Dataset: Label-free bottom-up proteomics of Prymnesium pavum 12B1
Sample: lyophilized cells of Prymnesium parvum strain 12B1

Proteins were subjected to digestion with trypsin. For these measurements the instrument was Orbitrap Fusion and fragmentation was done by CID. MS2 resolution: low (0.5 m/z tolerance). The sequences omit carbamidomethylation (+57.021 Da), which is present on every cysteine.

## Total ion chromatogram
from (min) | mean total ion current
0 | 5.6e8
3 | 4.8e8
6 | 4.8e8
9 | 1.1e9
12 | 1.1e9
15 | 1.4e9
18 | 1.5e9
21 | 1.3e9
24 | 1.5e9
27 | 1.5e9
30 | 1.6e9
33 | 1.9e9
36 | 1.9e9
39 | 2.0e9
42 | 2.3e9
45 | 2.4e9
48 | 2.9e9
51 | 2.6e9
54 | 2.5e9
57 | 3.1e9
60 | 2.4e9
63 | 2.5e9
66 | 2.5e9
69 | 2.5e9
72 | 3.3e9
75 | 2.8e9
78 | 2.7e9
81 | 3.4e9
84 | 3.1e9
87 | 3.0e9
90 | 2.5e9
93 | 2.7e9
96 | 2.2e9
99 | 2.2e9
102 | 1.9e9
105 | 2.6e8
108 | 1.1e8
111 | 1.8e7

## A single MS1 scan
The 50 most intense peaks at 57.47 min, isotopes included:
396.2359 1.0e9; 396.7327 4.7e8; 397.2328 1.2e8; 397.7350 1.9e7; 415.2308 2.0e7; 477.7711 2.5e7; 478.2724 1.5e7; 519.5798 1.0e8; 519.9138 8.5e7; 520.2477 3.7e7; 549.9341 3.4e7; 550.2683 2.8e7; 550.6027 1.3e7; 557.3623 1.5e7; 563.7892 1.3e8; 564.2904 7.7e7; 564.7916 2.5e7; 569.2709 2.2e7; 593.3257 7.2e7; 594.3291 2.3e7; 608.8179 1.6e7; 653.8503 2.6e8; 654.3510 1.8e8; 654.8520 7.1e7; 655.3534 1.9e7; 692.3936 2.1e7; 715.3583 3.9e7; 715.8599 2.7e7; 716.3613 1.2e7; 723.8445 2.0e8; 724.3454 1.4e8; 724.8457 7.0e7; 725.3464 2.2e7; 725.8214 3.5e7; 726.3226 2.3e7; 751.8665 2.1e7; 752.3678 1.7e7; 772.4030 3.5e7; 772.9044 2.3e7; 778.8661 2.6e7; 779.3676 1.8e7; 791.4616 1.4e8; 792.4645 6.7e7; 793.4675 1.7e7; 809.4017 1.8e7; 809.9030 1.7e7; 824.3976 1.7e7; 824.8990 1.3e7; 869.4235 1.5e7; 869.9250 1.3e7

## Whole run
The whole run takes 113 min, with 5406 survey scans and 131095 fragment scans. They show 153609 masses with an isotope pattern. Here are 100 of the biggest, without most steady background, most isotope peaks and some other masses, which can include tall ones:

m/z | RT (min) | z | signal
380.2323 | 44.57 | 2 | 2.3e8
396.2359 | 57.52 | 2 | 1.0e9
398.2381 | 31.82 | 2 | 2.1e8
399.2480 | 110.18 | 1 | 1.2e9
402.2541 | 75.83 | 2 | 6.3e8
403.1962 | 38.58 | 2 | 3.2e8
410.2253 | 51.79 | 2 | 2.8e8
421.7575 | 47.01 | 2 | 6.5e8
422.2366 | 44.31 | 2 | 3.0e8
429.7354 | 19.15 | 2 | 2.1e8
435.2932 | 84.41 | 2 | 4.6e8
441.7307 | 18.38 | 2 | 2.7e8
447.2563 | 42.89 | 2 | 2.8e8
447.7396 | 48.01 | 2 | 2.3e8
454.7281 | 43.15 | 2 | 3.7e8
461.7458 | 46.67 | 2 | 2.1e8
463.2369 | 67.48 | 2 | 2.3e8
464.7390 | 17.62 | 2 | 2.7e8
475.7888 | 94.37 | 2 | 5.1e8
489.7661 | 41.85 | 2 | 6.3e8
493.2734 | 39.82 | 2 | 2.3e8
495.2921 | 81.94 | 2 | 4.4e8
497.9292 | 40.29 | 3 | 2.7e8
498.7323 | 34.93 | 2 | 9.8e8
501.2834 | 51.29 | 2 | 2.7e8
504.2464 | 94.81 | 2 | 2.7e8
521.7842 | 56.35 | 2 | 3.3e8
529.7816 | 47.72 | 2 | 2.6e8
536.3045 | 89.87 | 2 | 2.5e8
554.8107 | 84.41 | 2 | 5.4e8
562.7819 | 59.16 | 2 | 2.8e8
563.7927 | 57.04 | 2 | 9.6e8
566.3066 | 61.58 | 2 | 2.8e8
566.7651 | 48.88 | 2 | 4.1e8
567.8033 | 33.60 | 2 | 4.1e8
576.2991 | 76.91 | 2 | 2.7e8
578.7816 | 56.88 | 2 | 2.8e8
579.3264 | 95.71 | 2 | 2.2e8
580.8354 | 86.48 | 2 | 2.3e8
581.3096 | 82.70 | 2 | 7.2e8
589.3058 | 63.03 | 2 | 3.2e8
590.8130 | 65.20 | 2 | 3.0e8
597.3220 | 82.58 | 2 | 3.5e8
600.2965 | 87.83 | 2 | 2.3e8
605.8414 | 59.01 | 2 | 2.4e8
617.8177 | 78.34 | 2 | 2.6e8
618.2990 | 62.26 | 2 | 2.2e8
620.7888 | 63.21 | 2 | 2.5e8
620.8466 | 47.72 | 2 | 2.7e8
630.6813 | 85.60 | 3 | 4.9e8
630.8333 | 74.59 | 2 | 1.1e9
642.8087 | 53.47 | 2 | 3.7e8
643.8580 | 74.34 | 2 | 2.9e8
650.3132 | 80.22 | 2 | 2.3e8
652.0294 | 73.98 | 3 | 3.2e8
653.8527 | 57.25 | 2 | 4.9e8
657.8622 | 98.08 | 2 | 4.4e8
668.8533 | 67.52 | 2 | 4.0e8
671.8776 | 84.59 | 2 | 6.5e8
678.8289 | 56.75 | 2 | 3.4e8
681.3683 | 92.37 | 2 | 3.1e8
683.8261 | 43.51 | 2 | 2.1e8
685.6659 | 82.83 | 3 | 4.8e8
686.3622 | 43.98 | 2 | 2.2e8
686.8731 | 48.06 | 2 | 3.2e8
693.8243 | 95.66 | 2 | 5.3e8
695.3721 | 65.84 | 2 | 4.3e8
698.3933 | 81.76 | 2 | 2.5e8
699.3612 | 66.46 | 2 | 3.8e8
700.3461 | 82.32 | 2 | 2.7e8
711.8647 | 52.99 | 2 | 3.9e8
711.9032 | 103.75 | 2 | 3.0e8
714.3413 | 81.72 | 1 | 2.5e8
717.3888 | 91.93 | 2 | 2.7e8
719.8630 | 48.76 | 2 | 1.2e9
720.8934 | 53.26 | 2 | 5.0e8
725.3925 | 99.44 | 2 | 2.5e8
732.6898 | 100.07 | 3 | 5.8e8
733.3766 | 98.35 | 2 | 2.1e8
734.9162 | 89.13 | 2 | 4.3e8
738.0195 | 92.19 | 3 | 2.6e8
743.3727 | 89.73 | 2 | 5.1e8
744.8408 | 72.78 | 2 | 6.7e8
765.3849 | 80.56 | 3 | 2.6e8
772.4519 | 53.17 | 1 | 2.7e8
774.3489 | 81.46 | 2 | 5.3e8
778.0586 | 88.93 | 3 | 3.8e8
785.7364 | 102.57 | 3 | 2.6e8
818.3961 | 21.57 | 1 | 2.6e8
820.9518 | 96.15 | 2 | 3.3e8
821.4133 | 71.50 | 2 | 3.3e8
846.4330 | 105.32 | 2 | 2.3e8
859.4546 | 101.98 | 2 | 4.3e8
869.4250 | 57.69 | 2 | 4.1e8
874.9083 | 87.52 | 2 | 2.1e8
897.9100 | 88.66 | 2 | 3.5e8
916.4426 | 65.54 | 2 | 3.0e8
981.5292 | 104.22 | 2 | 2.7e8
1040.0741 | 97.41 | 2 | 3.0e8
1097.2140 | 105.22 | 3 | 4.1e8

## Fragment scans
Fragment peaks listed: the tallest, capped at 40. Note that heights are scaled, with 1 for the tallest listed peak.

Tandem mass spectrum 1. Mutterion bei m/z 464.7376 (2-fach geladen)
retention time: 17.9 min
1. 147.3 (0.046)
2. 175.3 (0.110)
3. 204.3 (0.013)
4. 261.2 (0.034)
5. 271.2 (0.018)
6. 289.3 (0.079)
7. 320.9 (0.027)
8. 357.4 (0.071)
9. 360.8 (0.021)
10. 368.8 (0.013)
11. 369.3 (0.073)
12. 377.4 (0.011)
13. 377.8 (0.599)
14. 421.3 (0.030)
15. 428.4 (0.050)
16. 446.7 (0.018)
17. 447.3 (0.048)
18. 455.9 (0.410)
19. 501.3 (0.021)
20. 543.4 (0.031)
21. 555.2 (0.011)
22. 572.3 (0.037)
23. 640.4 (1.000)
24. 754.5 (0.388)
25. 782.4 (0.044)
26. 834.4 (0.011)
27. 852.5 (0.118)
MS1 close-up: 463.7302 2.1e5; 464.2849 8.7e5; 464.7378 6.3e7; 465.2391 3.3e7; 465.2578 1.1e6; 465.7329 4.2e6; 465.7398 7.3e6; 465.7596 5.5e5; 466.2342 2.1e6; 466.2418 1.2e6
Peptide call: SSNPDAPIK - secure
Fragment matches: 357.4 y3 | 428.4 y4 | 543.4 y5 | 640.4 y6 | 320.9 y6(2+) | 754.5 y7 | 377.8 y7(2+) | 421.3 y8(2+) | 175.3 b2 | 289.3 b3 | 501.3 b5 | 572.3 b6 | 782.4 b8 | 271.2 b3-18 | 261.2 a3 | 455.9 precursor-18(2+)

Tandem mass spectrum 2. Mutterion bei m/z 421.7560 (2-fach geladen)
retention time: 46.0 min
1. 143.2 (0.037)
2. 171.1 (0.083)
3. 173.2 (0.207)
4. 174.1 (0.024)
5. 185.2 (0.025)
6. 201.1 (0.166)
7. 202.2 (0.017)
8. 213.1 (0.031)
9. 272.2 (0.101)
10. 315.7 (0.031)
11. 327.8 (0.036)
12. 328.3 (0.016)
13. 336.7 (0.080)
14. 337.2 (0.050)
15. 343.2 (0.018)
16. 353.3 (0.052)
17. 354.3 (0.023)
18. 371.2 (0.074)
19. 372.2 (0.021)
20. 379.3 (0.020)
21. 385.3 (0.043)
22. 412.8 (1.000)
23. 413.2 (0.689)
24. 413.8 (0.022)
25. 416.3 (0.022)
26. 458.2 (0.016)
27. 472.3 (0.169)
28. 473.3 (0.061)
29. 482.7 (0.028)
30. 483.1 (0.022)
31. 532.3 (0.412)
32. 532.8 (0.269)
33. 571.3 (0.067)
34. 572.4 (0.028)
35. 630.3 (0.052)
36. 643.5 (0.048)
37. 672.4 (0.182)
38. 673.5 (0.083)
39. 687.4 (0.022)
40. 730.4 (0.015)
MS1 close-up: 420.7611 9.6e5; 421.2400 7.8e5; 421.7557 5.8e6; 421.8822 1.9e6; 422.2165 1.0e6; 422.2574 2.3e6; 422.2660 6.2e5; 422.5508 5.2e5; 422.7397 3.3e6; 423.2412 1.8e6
Peptide call: VATVSLPR - secure
Fragment matches: 385.3 y3 | 472.3 y4 | 672.4 y6 | 336.7 y6(2+) | 171.1 b2 | 371.2 b4 | 458.2 b5 | 353.3 b4-18 | 143.2 a2 | 272.2 y2 or b3 | 412.8 precursor-18(2+) | 473.3 y4 iso1 | 673.5 y6 iso1

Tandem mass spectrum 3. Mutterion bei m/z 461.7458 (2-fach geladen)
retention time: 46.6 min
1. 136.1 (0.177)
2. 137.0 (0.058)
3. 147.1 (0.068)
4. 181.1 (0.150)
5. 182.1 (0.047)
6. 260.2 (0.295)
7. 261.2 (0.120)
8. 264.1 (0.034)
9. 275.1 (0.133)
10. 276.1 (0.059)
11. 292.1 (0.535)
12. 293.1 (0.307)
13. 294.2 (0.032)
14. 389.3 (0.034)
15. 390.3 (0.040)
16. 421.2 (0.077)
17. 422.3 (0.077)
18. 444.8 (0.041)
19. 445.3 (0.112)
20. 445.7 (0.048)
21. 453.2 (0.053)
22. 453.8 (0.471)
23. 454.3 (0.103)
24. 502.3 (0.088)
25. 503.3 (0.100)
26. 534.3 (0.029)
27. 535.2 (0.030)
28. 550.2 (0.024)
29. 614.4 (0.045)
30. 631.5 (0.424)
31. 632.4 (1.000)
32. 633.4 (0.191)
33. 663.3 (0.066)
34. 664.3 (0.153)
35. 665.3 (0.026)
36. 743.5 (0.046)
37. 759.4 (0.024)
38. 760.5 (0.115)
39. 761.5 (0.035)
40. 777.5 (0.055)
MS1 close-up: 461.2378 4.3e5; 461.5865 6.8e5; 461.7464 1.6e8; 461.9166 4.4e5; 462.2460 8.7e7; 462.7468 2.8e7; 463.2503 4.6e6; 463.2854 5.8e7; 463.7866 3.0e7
Peptide call: YQEIEIK - secure
Fragment matches: 147.1 y1 | 260.2 y2 | 389.3 y3 | 502.3 y4 | 631.5 y5 | 292.1 b2 | 421.2 b3 | 534.3 b4 | 663.3 b5 | 614.4 y5-17 | 275.1 b2-17 | 264.1 a2

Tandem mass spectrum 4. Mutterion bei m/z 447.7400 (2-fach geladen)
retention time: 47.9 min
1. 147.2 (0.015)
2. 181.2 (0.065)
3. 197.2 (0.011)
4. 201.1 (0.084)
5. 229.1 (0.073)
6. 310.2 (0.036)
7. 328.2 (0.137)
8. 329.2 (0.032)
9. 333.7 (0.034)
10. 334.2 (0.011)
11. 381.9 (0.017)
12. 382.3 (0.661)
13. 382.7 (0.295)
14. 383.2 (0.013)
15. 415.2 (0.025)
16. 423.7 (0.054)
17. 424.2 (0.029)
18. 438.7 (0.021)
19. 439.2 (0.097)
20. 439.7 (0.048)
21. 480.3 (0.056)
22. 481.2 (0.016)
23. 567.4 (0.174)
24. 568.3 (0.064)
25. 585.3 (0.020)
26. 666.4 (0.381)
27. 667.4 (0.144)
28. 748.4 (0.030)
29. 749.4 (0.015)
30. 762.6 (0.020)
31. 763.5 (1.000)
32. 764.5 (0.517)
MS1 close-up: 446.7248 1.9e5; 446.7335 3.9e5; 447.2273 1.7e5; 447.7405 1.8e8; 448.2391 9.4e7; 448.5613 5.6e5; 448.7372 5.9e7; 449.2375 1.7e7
Peptide call: MPVSGIYK - secure
Fragment matches: 147.2 y1 | 480.3 y4 | 567.4 y5 | 666.4 y6 | 333.7 y6(2+) | 763.5 y7 | 382.3 y7(2+) | 229.1 b2 | 328.2 b3 | 415.2 b4 | 585.3 b6 | 748.4 b7 | 201.1 a2 | 438.7 precursor-18(2+) | 481.2 y4 iso1 | 568.3 y5 iso1 | 667.4 y6 iso1 | 749.4 b7 iso1 | 764.5 y7 iso1

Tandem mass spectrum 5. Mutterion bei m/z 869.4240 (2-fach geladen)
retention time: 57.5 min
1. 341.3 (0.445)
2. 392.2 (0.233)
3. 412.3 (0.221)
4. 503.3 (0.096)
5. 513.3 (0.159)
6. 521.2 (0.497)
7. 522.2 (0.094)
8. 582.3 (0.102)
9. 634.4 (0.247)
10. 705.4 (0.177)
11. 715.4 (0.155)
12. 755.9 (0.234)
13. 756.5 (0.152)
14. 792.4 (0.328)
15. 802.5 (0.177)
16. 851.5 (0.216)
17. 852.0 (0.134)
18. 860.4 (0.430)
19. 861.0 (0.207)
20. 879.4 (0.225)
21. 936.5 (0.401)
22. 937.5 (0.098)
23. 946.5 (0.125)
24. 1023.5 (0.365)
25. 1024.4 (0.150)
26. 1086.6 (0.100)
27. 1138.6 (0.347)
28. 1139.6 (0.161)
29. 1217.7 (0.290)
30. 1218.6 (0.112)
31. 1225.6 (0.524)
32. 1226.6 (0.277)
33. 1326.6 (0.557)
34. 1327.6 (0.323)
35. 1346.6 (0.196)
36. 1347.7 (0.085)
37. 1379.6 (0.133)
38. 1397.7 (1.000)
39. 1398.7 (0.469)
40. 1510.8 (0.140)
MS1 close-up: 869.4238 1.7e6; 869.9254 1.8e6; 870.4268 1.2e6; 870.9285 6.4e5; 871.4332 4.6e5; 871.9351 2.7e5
Peptide call: NLIATSDSGSSAIESGTK - secure
Fragment matches: 392.2 y4 | 521.2 y5 | 634.4 y6 | 705.4 y7 | 792.4 y8 | 879.4 y9 | 936.5 y10 | 1023.5 y11 | 1138.6 y12 | 1225.6 y13 | 1326.6 y14 | 1397.7 y15 | 1510.8 y16 | 755.9 y16(2+) | 341.3 b3 | 412.3 b4 | 513.3 b5 | 715.4 b7 | 802.5 b8 | 946.5 b10 | 1217.7 b13 | 1346.6 b14 | 1379.6 y15-18 | 582.3 b6-18 | 1086.6 b12-18 | 503.3 y5-18 or y11-18(2+) | 860.4 precursor-18(2+) | 522.2 y5 iso1 | 937.5 y10 iso1 | 1024.4 y11 iso1 | 1139.6 y12 iso1 | 1218.6 b13 iso1 | 1226.6 y13 iso1 | 1327.6 y14 iso1 | 1347.7 b14 iso1 | 1398.7 y15 iso1

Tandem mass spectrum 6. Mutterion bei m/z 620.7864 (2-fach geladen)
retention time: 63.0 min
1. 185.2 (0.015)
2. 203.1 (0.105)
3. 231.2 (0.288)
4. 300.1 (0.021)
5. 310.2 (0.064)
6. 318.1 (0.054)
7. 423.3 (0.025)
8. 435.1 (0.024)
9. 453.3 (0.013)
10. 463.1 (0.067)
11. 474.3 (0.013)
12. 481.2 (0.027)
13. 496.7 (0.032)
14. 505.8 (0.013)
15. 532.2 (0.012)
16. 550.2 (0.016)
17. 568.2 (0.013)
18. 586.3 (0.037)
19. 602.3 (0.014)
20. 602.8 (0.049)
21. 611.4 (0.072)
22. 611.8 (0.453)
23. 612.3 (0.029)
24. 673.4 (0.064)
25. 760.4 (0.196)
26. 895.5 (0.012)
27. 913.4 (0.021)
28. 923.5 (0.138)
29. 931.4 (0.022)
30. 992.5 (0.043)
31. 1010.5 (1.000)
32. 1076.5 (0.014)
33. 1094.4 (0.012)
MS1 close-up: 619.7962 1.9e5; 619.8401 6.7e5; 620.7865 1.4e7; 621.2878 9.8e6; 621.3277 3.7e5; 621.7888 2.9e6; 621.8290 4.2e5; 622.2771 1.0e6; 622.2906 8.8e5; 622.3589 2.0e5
Peptide call: TESYSSYIYK - secure
Fragment matches: 310.2 y2 | 423.3 y3 | 586.3 y4 | 673.4 y5 | 760.4 y6 | 923.5 y7 | 1010.5 y8 | 231.2 b2 | 318.1 b3 | 481.2 b4 | 568.2 b5 | 931.4 b8 | 1094.4 b9 | 992.5 y8-18 | 496.7 y8-18(2+) | 300.1 b3-18 | 463.1 b4-18 | 550.2 b5-18 | 913.4 b8-18 | 1076.5 b9-18 | 203.1 a2 | 611.8 precursor-18(2+)

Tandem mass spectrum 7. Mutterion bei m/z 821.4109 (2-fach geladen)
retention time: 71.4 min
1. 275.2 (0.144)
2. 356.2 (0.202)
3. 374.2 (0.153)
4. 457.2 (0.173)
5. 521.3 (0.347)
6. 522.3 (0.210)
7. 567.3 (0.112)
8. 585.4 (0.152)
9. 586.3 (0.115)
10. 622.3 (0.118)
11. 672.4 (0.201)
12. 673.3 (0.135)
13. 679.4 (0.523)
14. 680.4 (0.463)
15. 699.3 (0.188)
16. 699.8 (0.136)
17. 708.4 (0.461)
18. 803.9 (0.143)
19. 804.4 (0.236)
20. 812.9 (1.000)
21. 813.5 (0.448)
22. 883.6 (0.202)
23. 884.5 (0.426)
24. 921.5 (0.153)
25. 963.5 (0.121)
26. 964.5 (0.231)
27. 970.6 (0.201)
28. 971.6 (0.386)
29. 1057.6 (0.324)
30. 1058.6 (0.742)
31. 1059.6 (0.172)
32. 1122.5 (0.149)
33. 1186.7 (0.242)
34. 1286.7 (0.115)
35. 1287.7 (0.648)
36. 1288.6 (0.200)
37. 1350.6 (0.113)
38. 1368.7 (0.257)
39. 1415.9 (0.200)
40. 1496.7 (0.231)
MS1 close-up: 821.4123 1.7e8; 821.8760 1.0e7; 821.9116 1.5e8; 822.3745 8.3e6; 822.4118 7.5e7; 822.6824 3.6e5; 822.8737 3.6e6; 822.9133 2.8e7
Peptide call: NIQTQSSGFGTFVQK - secure
Fragment matches: 275.2 y2 | 374.2 y3 | 521.3 y4 | 622.3 y5 | 679.4 y6 | 883.6 y8 | 970.6 y9 | 1057.6 y10 | 1286.7 y12 | 356.2 b3 | 457.2 b4 | 585.4 b5 | 672.4 b6 | 963.5 b9 | 567.3 b5-18 | 1350.6 b13-17

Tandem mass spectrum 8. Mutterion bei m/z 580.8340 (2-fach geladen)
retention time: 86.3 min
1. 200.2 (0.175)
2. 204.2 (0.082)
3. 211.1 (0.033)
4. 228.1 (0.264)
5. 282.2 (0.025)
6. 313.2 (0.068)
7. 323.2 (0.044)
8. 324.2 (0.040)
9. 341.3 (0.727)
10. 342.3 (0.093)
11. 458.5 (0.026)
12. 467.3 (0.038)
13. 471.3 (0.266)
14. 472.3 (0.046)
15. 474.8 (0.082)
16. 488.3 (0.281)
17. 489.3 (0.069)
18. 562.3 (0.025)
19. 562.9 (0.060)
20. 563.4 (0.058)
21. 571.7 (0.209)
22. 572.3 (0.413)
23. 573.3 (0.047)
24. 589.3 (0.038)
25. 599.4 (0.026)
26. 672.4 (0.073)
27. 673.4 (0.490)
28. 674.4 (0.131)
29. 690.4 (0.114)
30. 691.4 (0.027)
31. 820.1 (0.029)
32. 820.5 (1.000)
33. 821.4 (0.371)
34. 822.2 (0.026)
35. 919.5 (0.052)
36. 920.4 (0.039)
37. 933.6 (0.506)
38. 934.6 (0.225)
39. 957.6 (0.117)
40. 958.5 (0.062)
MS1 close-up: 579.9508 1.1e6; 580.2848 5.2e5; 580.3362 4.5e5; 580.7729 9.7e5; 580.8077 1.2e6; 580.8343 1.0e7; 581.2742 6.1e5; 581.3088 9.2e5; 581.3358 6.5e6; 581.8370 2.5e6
Peptide call: NLLFTTPGIGK - secure
Fragment matches: 204.2 y2 | 572.3 y6 | 673.4 y7 | 820.5 y8 | 933.6 y9 | 467.3 y9(2+) | 228.1 b2 | 341.3 b3 | 488.3 b4 | 589.3 b5 | 690.4 b6 | 957.6 b9 | 211.1 b2-17 | 323.2 b3-18 | 672.4 b6-18 | 200.2 a2 | 313.2 a3 | 471.3 y5 or b4-17 | 571.7 precursor-18(2+) | 489.3 b4 iso1 | 573.3 y6 iso1 | 674.4 y7 iso1 | 691.4 b6 iso1 | 821.4 y8 iso1 | 934.6 y9 iso1 | 958.5 b9 iso1

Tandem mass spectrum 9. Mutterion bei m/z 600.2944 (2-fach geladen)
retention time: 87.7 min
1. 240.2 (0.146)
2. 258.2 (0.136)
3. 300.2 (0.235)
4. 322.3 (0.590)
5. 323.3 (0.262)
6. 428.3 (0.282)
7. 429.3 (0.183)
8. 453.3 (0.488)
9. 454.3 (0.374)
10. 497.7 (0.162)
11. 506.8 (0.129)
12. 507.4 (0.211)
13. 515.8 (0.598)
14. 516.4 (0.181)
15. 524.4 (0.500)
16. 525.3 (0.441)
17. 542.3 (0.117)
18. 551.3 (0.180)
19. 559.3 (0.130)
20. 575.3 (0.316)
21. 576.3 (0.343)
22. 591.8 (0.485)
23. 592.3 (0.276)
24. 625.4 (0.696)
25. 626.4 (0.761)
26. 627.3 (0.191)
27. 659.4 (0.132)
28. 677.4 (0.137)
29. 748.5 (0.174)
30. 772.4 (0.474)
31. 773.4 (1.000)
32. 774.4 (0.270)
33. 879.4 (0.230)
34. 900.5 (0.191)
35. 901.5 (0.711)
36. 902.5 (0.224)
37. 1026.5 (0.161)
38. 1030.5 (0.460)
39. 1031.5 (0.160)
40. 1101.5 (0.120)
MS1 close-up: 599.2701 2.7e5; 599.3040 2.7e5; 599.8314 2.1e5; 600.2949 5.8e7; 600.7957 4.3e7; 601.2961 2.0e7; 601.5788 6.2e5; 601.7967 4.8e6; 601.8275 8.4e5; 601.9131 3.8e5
Peptide call: VAEQFTAMFR - secure
Fragment matches: 322.3 y2 | 453.3 y3 | 524.4 y4 | 625.4 y5 | 772.4 y6 | 900.5 y7 | 300.2 b3 | 428.3 b4 | 575.3 b5 | 507.4 y4-17 | 659.4 b6-17 | 591.8 precursor-18(2+)

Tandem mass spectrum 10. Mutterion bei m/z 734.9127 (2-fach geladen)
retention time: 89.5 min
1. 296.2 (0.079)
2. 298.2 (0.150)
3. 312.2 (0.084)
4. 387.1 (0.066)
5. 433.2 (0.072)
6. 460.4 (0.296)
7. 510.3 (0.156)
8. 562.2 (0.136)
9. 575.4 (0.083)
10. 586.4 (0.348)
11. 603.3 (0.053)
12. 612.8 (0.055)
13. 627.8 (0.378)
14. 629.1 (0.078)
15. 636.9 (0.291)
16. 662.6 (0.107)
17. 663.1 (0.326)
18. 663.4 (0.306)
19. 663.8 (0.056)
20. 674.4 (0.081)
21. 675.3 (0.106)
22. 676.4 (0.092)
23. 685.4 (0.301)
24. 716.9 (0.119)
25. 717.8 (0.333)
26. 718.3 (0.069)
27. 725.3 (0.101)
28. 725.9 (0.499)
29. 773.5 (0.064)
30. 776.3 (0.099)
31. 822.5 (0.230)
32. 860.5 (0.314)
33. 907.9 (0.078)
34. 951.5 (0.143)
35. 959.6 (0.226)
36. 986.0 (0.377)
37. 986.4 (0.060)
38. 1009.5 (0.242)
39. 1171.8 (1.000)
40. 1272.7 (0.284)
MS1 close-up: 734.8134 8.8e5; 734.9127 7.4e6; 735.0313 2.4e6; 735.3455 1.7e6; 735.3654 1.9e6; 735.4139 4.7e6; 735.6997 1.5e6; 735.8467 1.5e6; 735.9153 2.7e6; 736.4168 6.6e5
Peptide call: VPTPDVSVVDLTVK - secure
Fragment matches: 460.4 y4 | 575.4 y5 | 674.4 y6 | 773.5 y7 | 860.5 y8 | 959.6 y9 | 1171.8 y11 | 586.4 y11(2+) | 1272.7 y12 | 636.9 y12(2+) | 685.4 y13(2+) | 298.2 b3 | 510.3 b5 | 1009.5 b10 | 627.8 y12-18(2+) | 725.9 precursor-18(2+)

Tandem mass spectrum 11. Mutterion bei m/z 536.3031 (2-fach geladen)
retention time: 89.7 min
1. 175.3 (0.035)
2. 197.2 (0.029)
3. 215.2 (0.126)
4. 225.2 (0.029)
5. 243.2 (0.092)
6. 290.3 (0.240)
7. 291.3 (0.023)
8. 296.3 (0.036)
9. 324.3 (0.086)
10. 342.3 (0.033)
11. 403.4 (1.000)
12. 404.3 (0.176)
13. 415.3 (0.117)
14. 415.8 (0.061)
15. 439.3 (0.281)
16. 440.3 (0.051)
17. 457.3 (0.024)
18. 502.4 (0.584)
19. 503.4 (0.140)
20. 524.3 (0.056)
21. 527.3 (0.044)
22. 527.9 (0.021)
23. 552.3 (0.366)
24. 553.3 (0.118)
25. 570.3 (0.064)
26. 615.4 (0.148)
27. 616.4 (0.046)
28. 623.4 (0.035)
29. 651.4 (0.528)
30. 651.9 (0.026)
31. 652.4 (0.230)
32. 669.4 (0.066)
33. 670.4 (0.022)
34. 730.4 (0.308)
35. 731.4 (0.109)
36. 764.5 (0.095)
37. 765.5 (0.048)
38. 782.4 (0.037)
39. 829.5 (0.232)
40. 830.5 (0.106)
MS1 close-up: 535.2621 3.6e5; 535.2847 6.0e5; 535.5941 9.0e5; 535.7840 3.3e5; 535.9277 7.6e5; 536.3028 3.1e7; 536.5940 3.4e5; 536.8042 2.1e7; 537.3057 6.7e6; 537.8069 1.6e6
Peptide call: EIVDLVLDR - secure
Fragment matches: 175.3 y1 | 290.3 y2 | 403.4 y3 | 502.4 y4 | 615.4 y5 | 730.4 y6 | 829.5 y7 | 415.3 y7(2+) | 243.2 b2 | 342.3 b3 | 457.3 b4 | 570.3 b5 | 669.4 b6 | 782.4 b7 | 225.2 b2-18 | 324.3 b3-18 | 439.3 b4-18 | 552.3 b5-18 | 651.4 b6-18 | 764.5 b7-18 | 215.2 a2 | 527.3 precursor-18(2+) | 404.3 y3 iso1 | 440.3 b4-18 iso1 | 503.4 y4 iso1 | 553.3 b5-18 iso1 | 616.4 y5 iso1 | 670.4 b6 iso1 | 731.4 y6 iso1 | 830.5 y7 iso1

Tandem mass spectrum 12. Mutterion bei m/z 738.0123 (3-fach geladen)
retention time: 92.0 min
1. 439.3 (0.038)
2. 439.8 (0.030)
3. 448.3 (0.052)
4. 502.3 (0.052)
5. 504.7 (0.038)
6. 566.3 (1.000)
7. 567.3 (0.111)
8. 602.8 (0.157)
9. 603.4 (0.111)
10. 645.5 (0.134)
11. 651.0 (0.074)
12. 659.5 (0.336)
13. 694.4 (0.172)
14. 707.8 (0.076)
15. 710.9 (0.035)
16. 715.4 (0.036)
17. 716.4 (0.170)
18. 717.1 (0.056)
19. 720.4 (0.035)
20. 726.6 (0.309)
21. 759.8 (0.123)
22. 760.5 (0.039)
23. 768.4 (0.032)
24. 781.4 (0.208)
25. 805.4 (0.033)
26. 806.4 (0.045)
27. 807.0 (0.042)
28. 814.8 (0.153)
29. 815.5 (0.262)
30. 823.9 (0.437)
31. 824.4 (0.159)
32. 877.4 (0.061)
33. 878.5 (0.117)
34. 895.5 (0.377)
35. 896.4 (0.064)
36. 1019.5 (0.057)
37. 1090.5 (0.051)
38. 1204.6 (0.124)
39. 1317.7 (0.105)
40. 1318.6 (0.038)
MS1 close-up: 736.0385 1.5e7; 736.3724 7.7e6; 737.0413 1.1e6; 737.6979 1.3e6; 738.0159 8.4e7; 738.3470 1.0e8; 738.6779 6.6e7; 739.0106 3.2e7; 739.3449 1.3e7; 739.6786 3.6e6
Peptide call: GGLDFLKDDENINSQPFM(ox)R - probable
Fragment matches: 566.3 y4 | 694.4 y5 | 781.4 y6 | 895.5 y7 | 448.3 y7(2+) | 504.7 y8(2+) | 805.4 y13(2+) | 603.4 b6 | 1090.5 b10 | 1204.6 b11 | 602.8 b11(2+) | 1317.7 b12 | 659.5 b12(2+) | 716.4 b13(2+) | 759.8 b14(2+) | 823.9 b15(2+) | 1019.5 b18(2+) | 877.4 y7-18 | 878.5 y7-17 | 814.8 b15-18(2+) | 567.3 y4 iso1 | 896.4 y7 iso1 | 1318.6 b12 iso1

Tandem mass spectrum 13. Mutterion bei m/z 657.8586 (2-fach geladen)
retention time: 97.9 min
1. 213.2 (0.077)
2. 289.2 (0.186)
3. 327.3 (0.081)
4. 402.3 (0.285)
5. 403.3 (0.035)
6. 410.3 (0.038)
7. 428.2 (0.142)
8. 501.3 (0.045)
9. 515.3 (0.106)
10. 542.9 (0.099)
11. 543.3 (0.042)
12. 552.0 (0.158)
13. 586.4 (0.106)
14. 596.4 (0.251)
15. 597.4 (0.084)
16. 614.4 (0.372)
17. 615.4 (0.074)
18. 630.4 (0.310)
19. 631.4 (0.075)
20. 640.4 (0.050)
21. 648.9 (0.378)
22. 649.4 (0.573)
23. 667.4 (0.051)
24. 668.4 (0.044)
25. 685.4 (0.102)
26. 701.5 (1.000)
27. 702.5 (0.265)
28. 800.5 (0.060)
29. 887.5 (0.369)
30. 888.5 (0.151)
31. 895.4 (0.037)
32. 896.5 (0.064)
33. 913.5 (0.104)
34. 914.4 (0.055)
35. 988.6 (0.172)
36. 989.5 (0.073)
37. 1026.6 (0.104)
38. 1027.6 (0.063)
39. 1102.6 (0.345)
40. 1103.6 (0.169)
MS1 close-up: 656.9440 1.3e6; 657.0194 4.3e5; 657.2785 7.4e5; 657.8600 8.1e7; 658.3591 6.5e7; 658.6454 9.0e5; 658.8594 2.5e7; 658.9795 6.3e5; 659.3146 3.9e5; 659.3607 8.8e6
Peptide call: VINTWADILNR - secure
Fragment matches: 289.2 y2 | 402.3 y3 | 515.3 y4 | 630.4 y5 | 701.5 y6 | 887.5 y7 | 988.6 y8 | 1102.6 y9 | 552.0 y9(2+) | 213.2 b2 | 327.3 b3 | 428.2 b4 | 614.4 b5 | 685.4 b6 | 800.5 b7 | 913.5 b8 | 1026.6 b9 | 542.9 y9-18(2+) | 410.3 b4-18 | 596.4 b5-18 | 667.4 b6-18 | 895.4 b8-18 | 896.5 b8-17 | 586.4 a5 | 648.9 precursor-18(2+) | 403.3 y3 iso1 | 615.4 b5 iso1 | 631.4 y5 iso1 | 702.5 y6 iso1 | 888.5 y7 iso1 | 914.4 b8 iso1 | 989.5 y8 iso1 | 1027.6 b9 iso1 | 1103.6 y9 iso1

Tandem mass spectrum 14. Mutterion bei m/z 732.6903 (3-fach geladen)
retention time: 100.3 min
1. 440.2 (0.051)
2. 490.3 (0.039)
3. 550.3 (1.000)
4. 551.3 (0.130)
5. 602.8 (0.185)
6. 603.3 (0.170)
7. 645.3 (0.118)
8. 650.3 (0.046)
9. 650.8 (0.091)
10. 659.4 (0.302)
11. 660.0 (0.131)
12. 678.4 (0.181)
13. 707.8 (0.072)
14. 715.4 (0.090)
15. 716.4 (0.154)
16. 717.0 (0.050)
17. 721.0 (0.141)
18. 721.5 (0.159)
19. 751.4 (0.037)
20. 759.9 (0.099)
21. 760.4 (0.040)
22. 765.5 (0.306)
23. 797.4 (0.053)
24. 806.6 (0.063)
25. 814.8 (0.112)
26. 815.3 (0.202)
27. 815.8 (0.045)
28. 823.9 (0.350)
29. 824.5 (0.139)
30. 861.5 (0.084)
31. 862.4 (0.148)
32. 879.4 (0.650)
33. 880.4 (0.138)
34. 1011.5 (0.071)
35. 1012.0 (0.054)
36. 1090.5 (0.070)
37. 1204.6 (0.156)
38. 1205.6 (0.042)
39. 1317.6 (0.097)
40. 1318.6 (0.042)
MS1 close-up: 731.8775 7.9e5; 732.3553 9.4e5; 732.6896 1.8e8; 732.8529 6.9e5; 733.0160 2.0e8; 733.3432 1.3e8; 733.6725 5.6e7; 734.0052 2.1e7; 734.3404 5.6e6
Peptide call: (ac)-M(ox)CCGALQLLVARGDLYAAR - probable
Fragment matches: 765.5 y7 | 1317.6 y12 | 659.4 y12(2+) | 815.3 y15(2+) | 751.4 b6 | 879.4 b7 | 716.4 b12(2+) | 1011.5 b18(2+) | 806.6 y15-18(2+) | 861.5 b7-18 | 862.4 b7-17 | 602.8 b10(2+) or y11(2+) | 650.8 y12-18(2+) or y12-17(2+) | 1204.6 b10 or y11 | 880.4 b7 iso1 | 1318.6 y12 iso1

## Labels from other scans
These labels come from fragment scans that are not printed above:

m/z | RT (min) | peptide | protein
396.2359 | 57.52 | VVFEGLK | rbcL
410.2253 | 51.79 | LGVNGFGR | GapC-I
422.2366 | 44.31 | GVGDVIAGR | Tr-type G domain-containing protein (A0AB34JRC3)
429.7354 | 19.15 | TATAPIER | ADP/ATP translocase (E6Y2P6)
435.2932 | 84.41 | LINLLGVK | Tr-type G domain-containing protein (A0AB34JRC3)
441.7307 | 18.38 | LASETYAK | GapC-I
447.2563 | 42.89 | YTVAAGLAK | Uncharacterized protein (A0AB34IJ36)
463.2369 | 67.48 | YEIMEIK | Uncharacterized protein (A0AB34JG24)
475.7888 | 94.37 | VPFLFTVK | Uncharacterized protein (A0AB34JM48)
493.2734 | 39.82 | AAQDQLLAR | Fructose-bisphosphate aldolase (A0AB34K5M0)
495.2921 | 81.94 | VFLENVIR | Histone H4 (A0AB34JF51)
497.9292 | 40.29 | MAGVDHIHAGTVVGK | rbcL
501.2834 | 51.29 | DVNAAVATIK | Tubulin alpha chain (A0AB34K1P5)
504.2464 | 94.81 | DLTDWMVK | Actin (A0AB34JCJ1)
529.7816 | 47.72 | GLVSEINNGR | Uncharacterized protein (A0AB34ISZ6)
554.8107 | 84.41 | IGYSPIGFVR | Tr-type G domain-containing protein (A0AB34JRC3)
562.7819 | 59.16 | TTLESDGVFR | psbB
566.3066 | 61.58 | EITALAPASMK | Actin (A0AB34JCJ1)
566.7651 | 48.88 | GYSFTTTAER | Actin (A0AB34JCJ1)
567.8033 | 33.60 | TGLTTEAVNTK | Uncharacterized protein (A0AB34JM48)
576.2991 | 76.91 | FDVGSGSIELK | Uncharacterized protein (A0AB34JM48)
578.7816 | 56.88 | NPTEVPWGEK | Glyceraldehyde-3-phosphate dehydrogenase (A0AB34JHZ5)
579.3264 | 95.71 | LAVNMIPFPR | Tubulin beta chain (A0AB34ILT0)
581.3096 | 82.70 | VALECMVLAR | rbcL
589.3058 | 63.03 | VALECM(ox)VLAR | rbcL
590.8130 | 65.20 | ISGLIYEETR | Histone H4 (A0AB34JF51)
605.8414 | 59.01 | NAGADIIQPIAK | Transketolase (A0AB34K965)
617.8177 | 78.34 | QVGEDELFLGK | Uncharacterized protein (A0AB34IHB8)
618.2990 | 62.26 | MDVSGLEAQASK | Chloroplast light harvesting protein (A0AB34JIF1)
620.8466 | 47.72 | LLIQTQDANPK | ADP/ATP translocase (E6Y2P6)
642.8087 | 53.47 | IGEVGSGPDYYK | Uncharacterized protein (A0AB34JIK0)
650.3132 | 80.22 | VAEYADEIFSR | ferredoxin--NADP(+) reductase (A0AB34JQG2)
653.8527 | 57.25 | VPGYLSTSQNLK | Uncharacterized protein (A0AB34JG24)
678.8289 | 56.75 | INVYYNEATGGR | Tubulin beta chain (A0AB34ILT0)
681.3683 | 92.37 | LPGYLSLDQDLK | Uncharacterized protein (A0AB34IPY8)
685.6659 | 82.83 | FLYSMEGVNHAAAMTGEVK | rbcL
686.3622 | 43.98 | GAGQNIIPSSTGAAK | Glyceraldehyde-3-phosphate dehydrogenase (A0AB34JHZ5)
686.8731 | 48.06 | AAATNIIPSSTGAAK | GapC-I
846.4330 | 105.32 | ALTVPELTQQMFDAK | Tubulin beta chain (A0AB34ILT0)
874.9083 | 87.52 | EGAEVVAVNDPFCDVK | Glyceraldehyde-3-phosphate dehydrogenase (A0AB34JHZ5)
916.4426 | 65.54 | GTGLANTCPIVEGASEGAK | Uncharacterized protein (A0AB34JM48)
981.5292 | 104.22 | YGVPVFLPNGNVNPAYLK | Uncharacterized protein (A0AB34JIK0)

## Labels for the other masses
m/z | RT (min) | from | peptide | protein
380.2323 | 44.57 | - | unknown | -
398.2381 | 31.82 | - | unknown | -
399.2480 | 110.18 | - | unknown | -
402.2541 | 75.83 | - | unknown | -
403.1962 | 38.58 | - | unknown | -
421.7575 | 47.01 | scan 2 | VATVSLPR | Trypsin (P00761) of Sus scrofa, a contaminant
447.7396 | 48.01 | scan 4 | MPVSGIYK | Tr-type G domain-containing protein (A0AB34JRC3)
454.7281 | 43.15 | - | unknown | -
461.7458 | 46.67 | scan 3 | YQEIEIK | Uncharacterized protein (A0AB34IPY8)
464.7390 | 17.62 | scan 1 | SSNPDAPIK | GapC-I
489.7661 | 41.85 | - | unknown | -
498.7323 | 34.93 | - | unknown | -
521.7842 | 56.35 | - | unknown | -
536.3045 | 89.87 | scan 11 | EIVDLVLDR | Tubulin alpha chain (A0AB34K1P5)
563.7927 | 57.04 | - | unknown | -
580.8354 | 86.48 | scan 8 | NLLFTTPGIGK | Fructose-bisphosphate aldolase (A0AB34K5M0)
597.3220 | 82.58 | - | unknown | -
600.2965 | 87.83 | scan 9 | VAEQFTAMFR | Tubulin beta chain (A0AB34ILT0)
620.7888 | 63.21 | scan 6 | TESYSSYIYK | Histone H2B (A0AB34JQG1)
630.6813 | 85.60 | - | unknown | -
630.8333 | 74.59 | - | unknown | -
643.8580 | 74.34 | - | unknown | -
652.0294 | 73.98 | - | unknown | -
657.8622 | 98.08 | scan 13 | VINTWADILNR | psbA
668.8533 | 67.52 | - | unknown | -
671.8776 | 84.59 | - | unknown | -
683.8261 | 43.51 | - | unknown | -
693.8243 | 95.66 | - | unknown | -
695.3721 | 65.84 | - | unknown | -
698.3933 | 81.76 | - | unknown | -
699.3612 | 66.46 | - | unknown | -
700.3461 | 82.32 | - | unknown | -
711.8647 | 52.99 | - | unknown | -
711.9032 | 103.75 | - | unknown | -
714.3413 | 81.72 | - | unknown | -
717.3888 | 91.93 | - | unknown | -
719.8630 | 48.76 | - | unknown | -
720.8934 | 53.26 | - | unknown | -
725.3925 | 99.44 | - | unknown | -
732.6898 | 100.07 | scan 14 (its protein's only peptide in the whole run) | (ac)-M(ox)CCGALQLLVARGDLYAAR | Calmodulin-lysine N-methyltransferase (A0AB34JX78) (rests on one peptide)
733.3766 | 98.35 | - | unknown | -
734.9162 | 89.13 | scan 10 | VPTPDVSVVDLTVK | Glyceraldehyde-3-phosphate dehydrogenase (A0AB34JHZ5)
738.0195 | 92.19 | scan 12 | GGLDFLKDDENINSQPFM(ox)R | rbcL
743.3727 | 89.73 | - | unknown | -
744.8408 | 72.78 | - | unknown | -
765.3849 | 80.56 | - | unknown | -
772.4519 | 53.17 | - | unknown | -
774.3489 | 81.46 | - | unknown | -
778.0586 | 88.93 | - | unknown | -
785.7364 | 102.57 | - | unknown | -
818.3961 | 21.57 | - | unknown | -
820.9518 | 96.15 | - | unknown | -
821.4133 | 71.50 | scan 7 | NIQTQSSGFGTFVQK | Uncharacterized protein (A0AB34JIK0)
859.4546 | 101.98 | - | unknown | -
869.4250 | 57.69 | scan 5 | NLIATSDSGSSAIESGTK | Uncharacterized protein (A0AB34JM48)
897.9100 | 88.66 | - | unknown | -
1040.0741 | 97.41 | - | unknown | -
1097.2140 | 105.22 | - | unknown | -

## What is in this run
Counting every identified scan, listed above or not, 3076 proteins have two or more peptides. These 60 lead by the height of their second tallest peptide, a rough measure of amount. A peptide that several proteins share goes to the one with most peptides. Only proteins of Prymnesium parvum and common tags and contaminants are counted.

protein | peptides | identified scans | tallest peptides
Ribulose bisphosphate carboxylase large chain (rbcL, Q9GFX2) | 23 | 338 | 1.0e9 7.2e8 4.8e8
Tr-type G domain-containing protein (AB1Y20_019518, A0AB34JRC3) | 32 | 212 | 5.4e8 4.6e8 3.0e8
Uncharacterized protein (AB1Y20_017967, A0AB34JM48) | 26 | 213 | 5.1e8 4.1e8 4.1e8
Actin (AB1Y20_008136, A0AB34JCJ1) | 33 | 260 | 4.1e8 3.5e8 2.8e8
Uncharacterized protein (AB1Y20_022173, A0AB34JIK0) | 12 | 78 | 3.7e8 3.3e8 2.7e8
Histone H4 (AB1Y20_002835, A0AB34JF51) | 7 | 62 | 4.4e8 3.0e8 2.0e8
Glyceraldehyde-3-phosphate dehydrogenase (GapC-I, X2DAR9) | 19 | 206 | 3.2e8 2.8e8 2.7e8
Glyceraldehyde-3-phosphate dehydrogenase (AB1Y20_022089, A0AB34JHZ5) | 28 | 182 | 4.3e8 2.8e8 2.4e8
Tubulin alpha chain (AB1Y20_015867, A0AB34K1P5) | 25 | 204 | 2.7e8 2.5e8 2.1e8
Histone H2B (AB1Y20_019097, A0AB34JQG1) | 9 | 70 | 4.9e8 2.5e8 2.5e8
Tubulin beta chain (AB1Y20_011413, A0AB34ILT0) | 26 | 343 | 3.4e8 2.3e8 2.3e8
Fructose-bisphosphate aldolase (AB1Y20_009812, A0AB34K5M0) | 23 | 147 | 2.3e8 2.3e8 2.0e8
Uncharacterized protein (AB1Y20_023207, A0AB34JG24) | 6 | 44 | 4.9e8 2.3e8 1.4e8
ADP/ATP translocase (E6Y2P6) | 20 | 92 | 2.7e8 2.1e8 1.4e8
Uncharacterized protein (AB1Y20_011271, A0AB34IPY8) | 9 | 32 | 3.1e8 2.1e8 1.6e7
Uncharacterized protein (AB1Y20_013992, A0AB34IHB8) | 11 | 68 | 2.6e8 2.0e8 1.4e8
ferredoxin--NADP(+) reductase (AB1Y20_018307, A0AB34JQG2) | 20 | 167 | 2.3e8 1.9e8 1.5e8
Trypsin (P00761, Sus scrofa), a common contaminant | 6 | 70 | 6.5e8 1.9e8 1.8e8
Chloroplast light harvesting protein (AB1Y20_021339, A0AB34JIF1) | 5 | 38 | 2.2e8 1.9e8 6.3e7
Uncharacterized protein (AB1Y20_008393, A0AB34ISZ6) | 6 | 28 | 2.6e8 1.9e8 1.5e8
Transketolase (AB1Y20_001619, A0AB34K965) | 33 | 263 | 2.4e8 1.8e8 1.5e8
Phosphoglycerate kinase (AB1Y20_022475, A0AB34JJ34) | 32 | 247 | 1.9e8 1.8e8 1.8e8
Photosystem II CP47 reaction center protein (psbB, Q2WEE6) | 16 | 151 | 2.8e8 1.8e8 1.5e8
ATP synthase subunit alpha (AB1Y20_004605, A0AB34IZR1) | 24 | 132 | 2.2e8 1.8e8 1.5e8
Uncharacterized protein (AB1Y20_000587, A0AB34K9H1) | 9 | 41 | 1.8e8 1.8e8 7.4e7
Uncharacterized protein (AB1Y20_015490, A0AB34K346) | 7 | 125 | 1.8e8 1.7e8 8.9e7
Uncharacterized protein (AB1Y20_013620, A0AB34IJ36) | 4 | 17 | 2.8e8 1.6e8 3.8e7
Heat shock protein 70 (AB1Y20_016190, A0AB34IEN1) | 29 | 188 | 1.6e8 1.5e8 1.0e8
fructose-bisphosphate aldolase (AB1Y20_017193, A0AB34IAX9) | 24 | 159 | 1.9e8 1.5e8 1.4e8
F-ATPase gamma subunit (AB1Y20_023323, A0AB34JGA5) | 17 | 113 | 1.7e8 1.5e8 8.9e7
Peptidyl-prolyl cis-trans isomerase (AB1Y20_022362, A0AB34JIL1) | 12 | 83 | 2.1e8 1.4e8 1.2e8
GST N-terminal domain-containing protein (AB1Y20_001968, A0AB34J7R3) | 10 | 62 | 1.5e8 1.4e8 1.1e8
Plasma membrane ATPase (AB1Y20_014485, A0AB34IDV0) | 33 | 215 | 1.5e8 1.3e8 1.3e8
Uncharacterized protein (AB1Y20_014575, A0AB34IES0) | 36 | 195 | 1.8e8 1.3e8 1.3e8
Uncharacterized protein (AB1Y20_013387, A0AB34IGJ4) | 15 | 112 | 1.8e8 1.3e8 1.2e8
Light harvesting protein (AB1Y20_008348, A0AB34IR02) | 9 | 39 | 2.1e8 1.3e8 1.2e8
Photosystem II protein D1 (psbA, Q8MAC2) | 7 | 35 | 4.4e8 1.3e8 4.3e7
Uncharacterized protein (AB1Y20_008974, A0AB34K2I1) | 32 | 195 | 1.3e8 1.2e8 9.3e7
methionine adenosyltransferase (AB1Y20_005107, A0AB34J5M7) | 27 | 142 | 1.7e8 1.2e8 1.1e8
Uncharacterized protein (AB1Y20_001293, A0AB34KC49) | 12 | 57 | 1.5e8 1.2e8 1.0e8
Phospholipase B-like (AB1Y20_006111, A0AB34J2B5) | 3 | 10 | 1.5e8 1.1e8 1.0e7
GS catalytic domain-containing protein (AB1Y20_014018, A0AB34II45) | 36 | 235 | 1.6e8 1.0e8 9.4e7
ATP synthase subunit beta (AB1Y20_021215, A0AB34JI36) | 22 | 199 | 4.1e8 1.0e8 9.5e7
DUF6815 domain-containing protein (AB1Y20_002247, A0AB34J8L2) | 22 | 113 | 1.2e8 1.0e8 1.0e8
Histone H3 (AB1Y20_008398, A0AB34ISX0) | 5 | 23 | 3.0e8 9.9e7 6.4e7
Histidine kinase/HSP90-like ATPase domain-containing protein (AB1Y20_015933, A0AB34K262) | 44 | 209 | 1.8e8 9.8e7 7.4e7
rRNA 2'-O-methyltransferase fibrillarin (AB1Y20_006430, A0AB34J2Q3) | 12 | 68 | 1.4e8 9.7e7 1.2e7
Tr-type G domain-containing protein (AB1Y20_000861, A0AB34K9V7) | 28 | 161 | 9.6e7 9.4e7 7.2e7
Phosphoribulokinase, chloroplastic (PRK, Q24LS8) | 11 | 73 | 1.1e8 9.1e7 8.0e7
Uncharacterized protein (AB1Y20_017598, A0AB34JKP4) | 11 | 71 | 9.3e7 9.0e7 7.5e7
ADP-ribosylation factor (AB1Y20_014373, A0AB34IF11) | 7 | 55 | 1.1e8 8.9e7 7.8e7
Photosystem II 12 kDa extrinsic protein (AB1Y20_023184, A0AB34JD60) | 7 | 41 | 9.1e7 8.9e7 6.1e7
Triosephosphate isomerase (AB1Y20_020169, A0AB34JWJ5) | 11 | 45 | 9.6e7 8.8e7 5.5e7
Chloroplast light harvesting protein (AB1Y20_022771, A0AB34JK05) | 4 | 17 | 9.1e7 8.6e7 1.3e7
H(+)-exporting diphosphatase (AB1Y20_003728, A0AB34J831) | 16 | 64 | 1.5e8 8.1e7 6.8e7
Chlorophyll a-b binding protein, chloroplastic (AB1Y20_000216, A0AB34K7V6) | 7 | 47 | 1.6e8 7.8e7 6.0e7
Uncharacterized protein (AB1Y20_005366, A0AB34J3Y5) | 5 | 39 | 1.1e8 7.8e7 7.6e7
V-type proton ATPase subunit E (AB1Y20_000141, A0AB34K799) | 15 | 64 | 8.9e7 7.7e7 5.8e7
phosphopyruvate hydratase (AB1Y20_011702, A0AB34IJ96) | 18 | 113 | 7.8e7 7.6e7 5.4e7
Uncharacterized protein (AB1Y20_020647, A0AB34JY14) | 5 | 21 | 9.2e7 7.4e7 6.9e7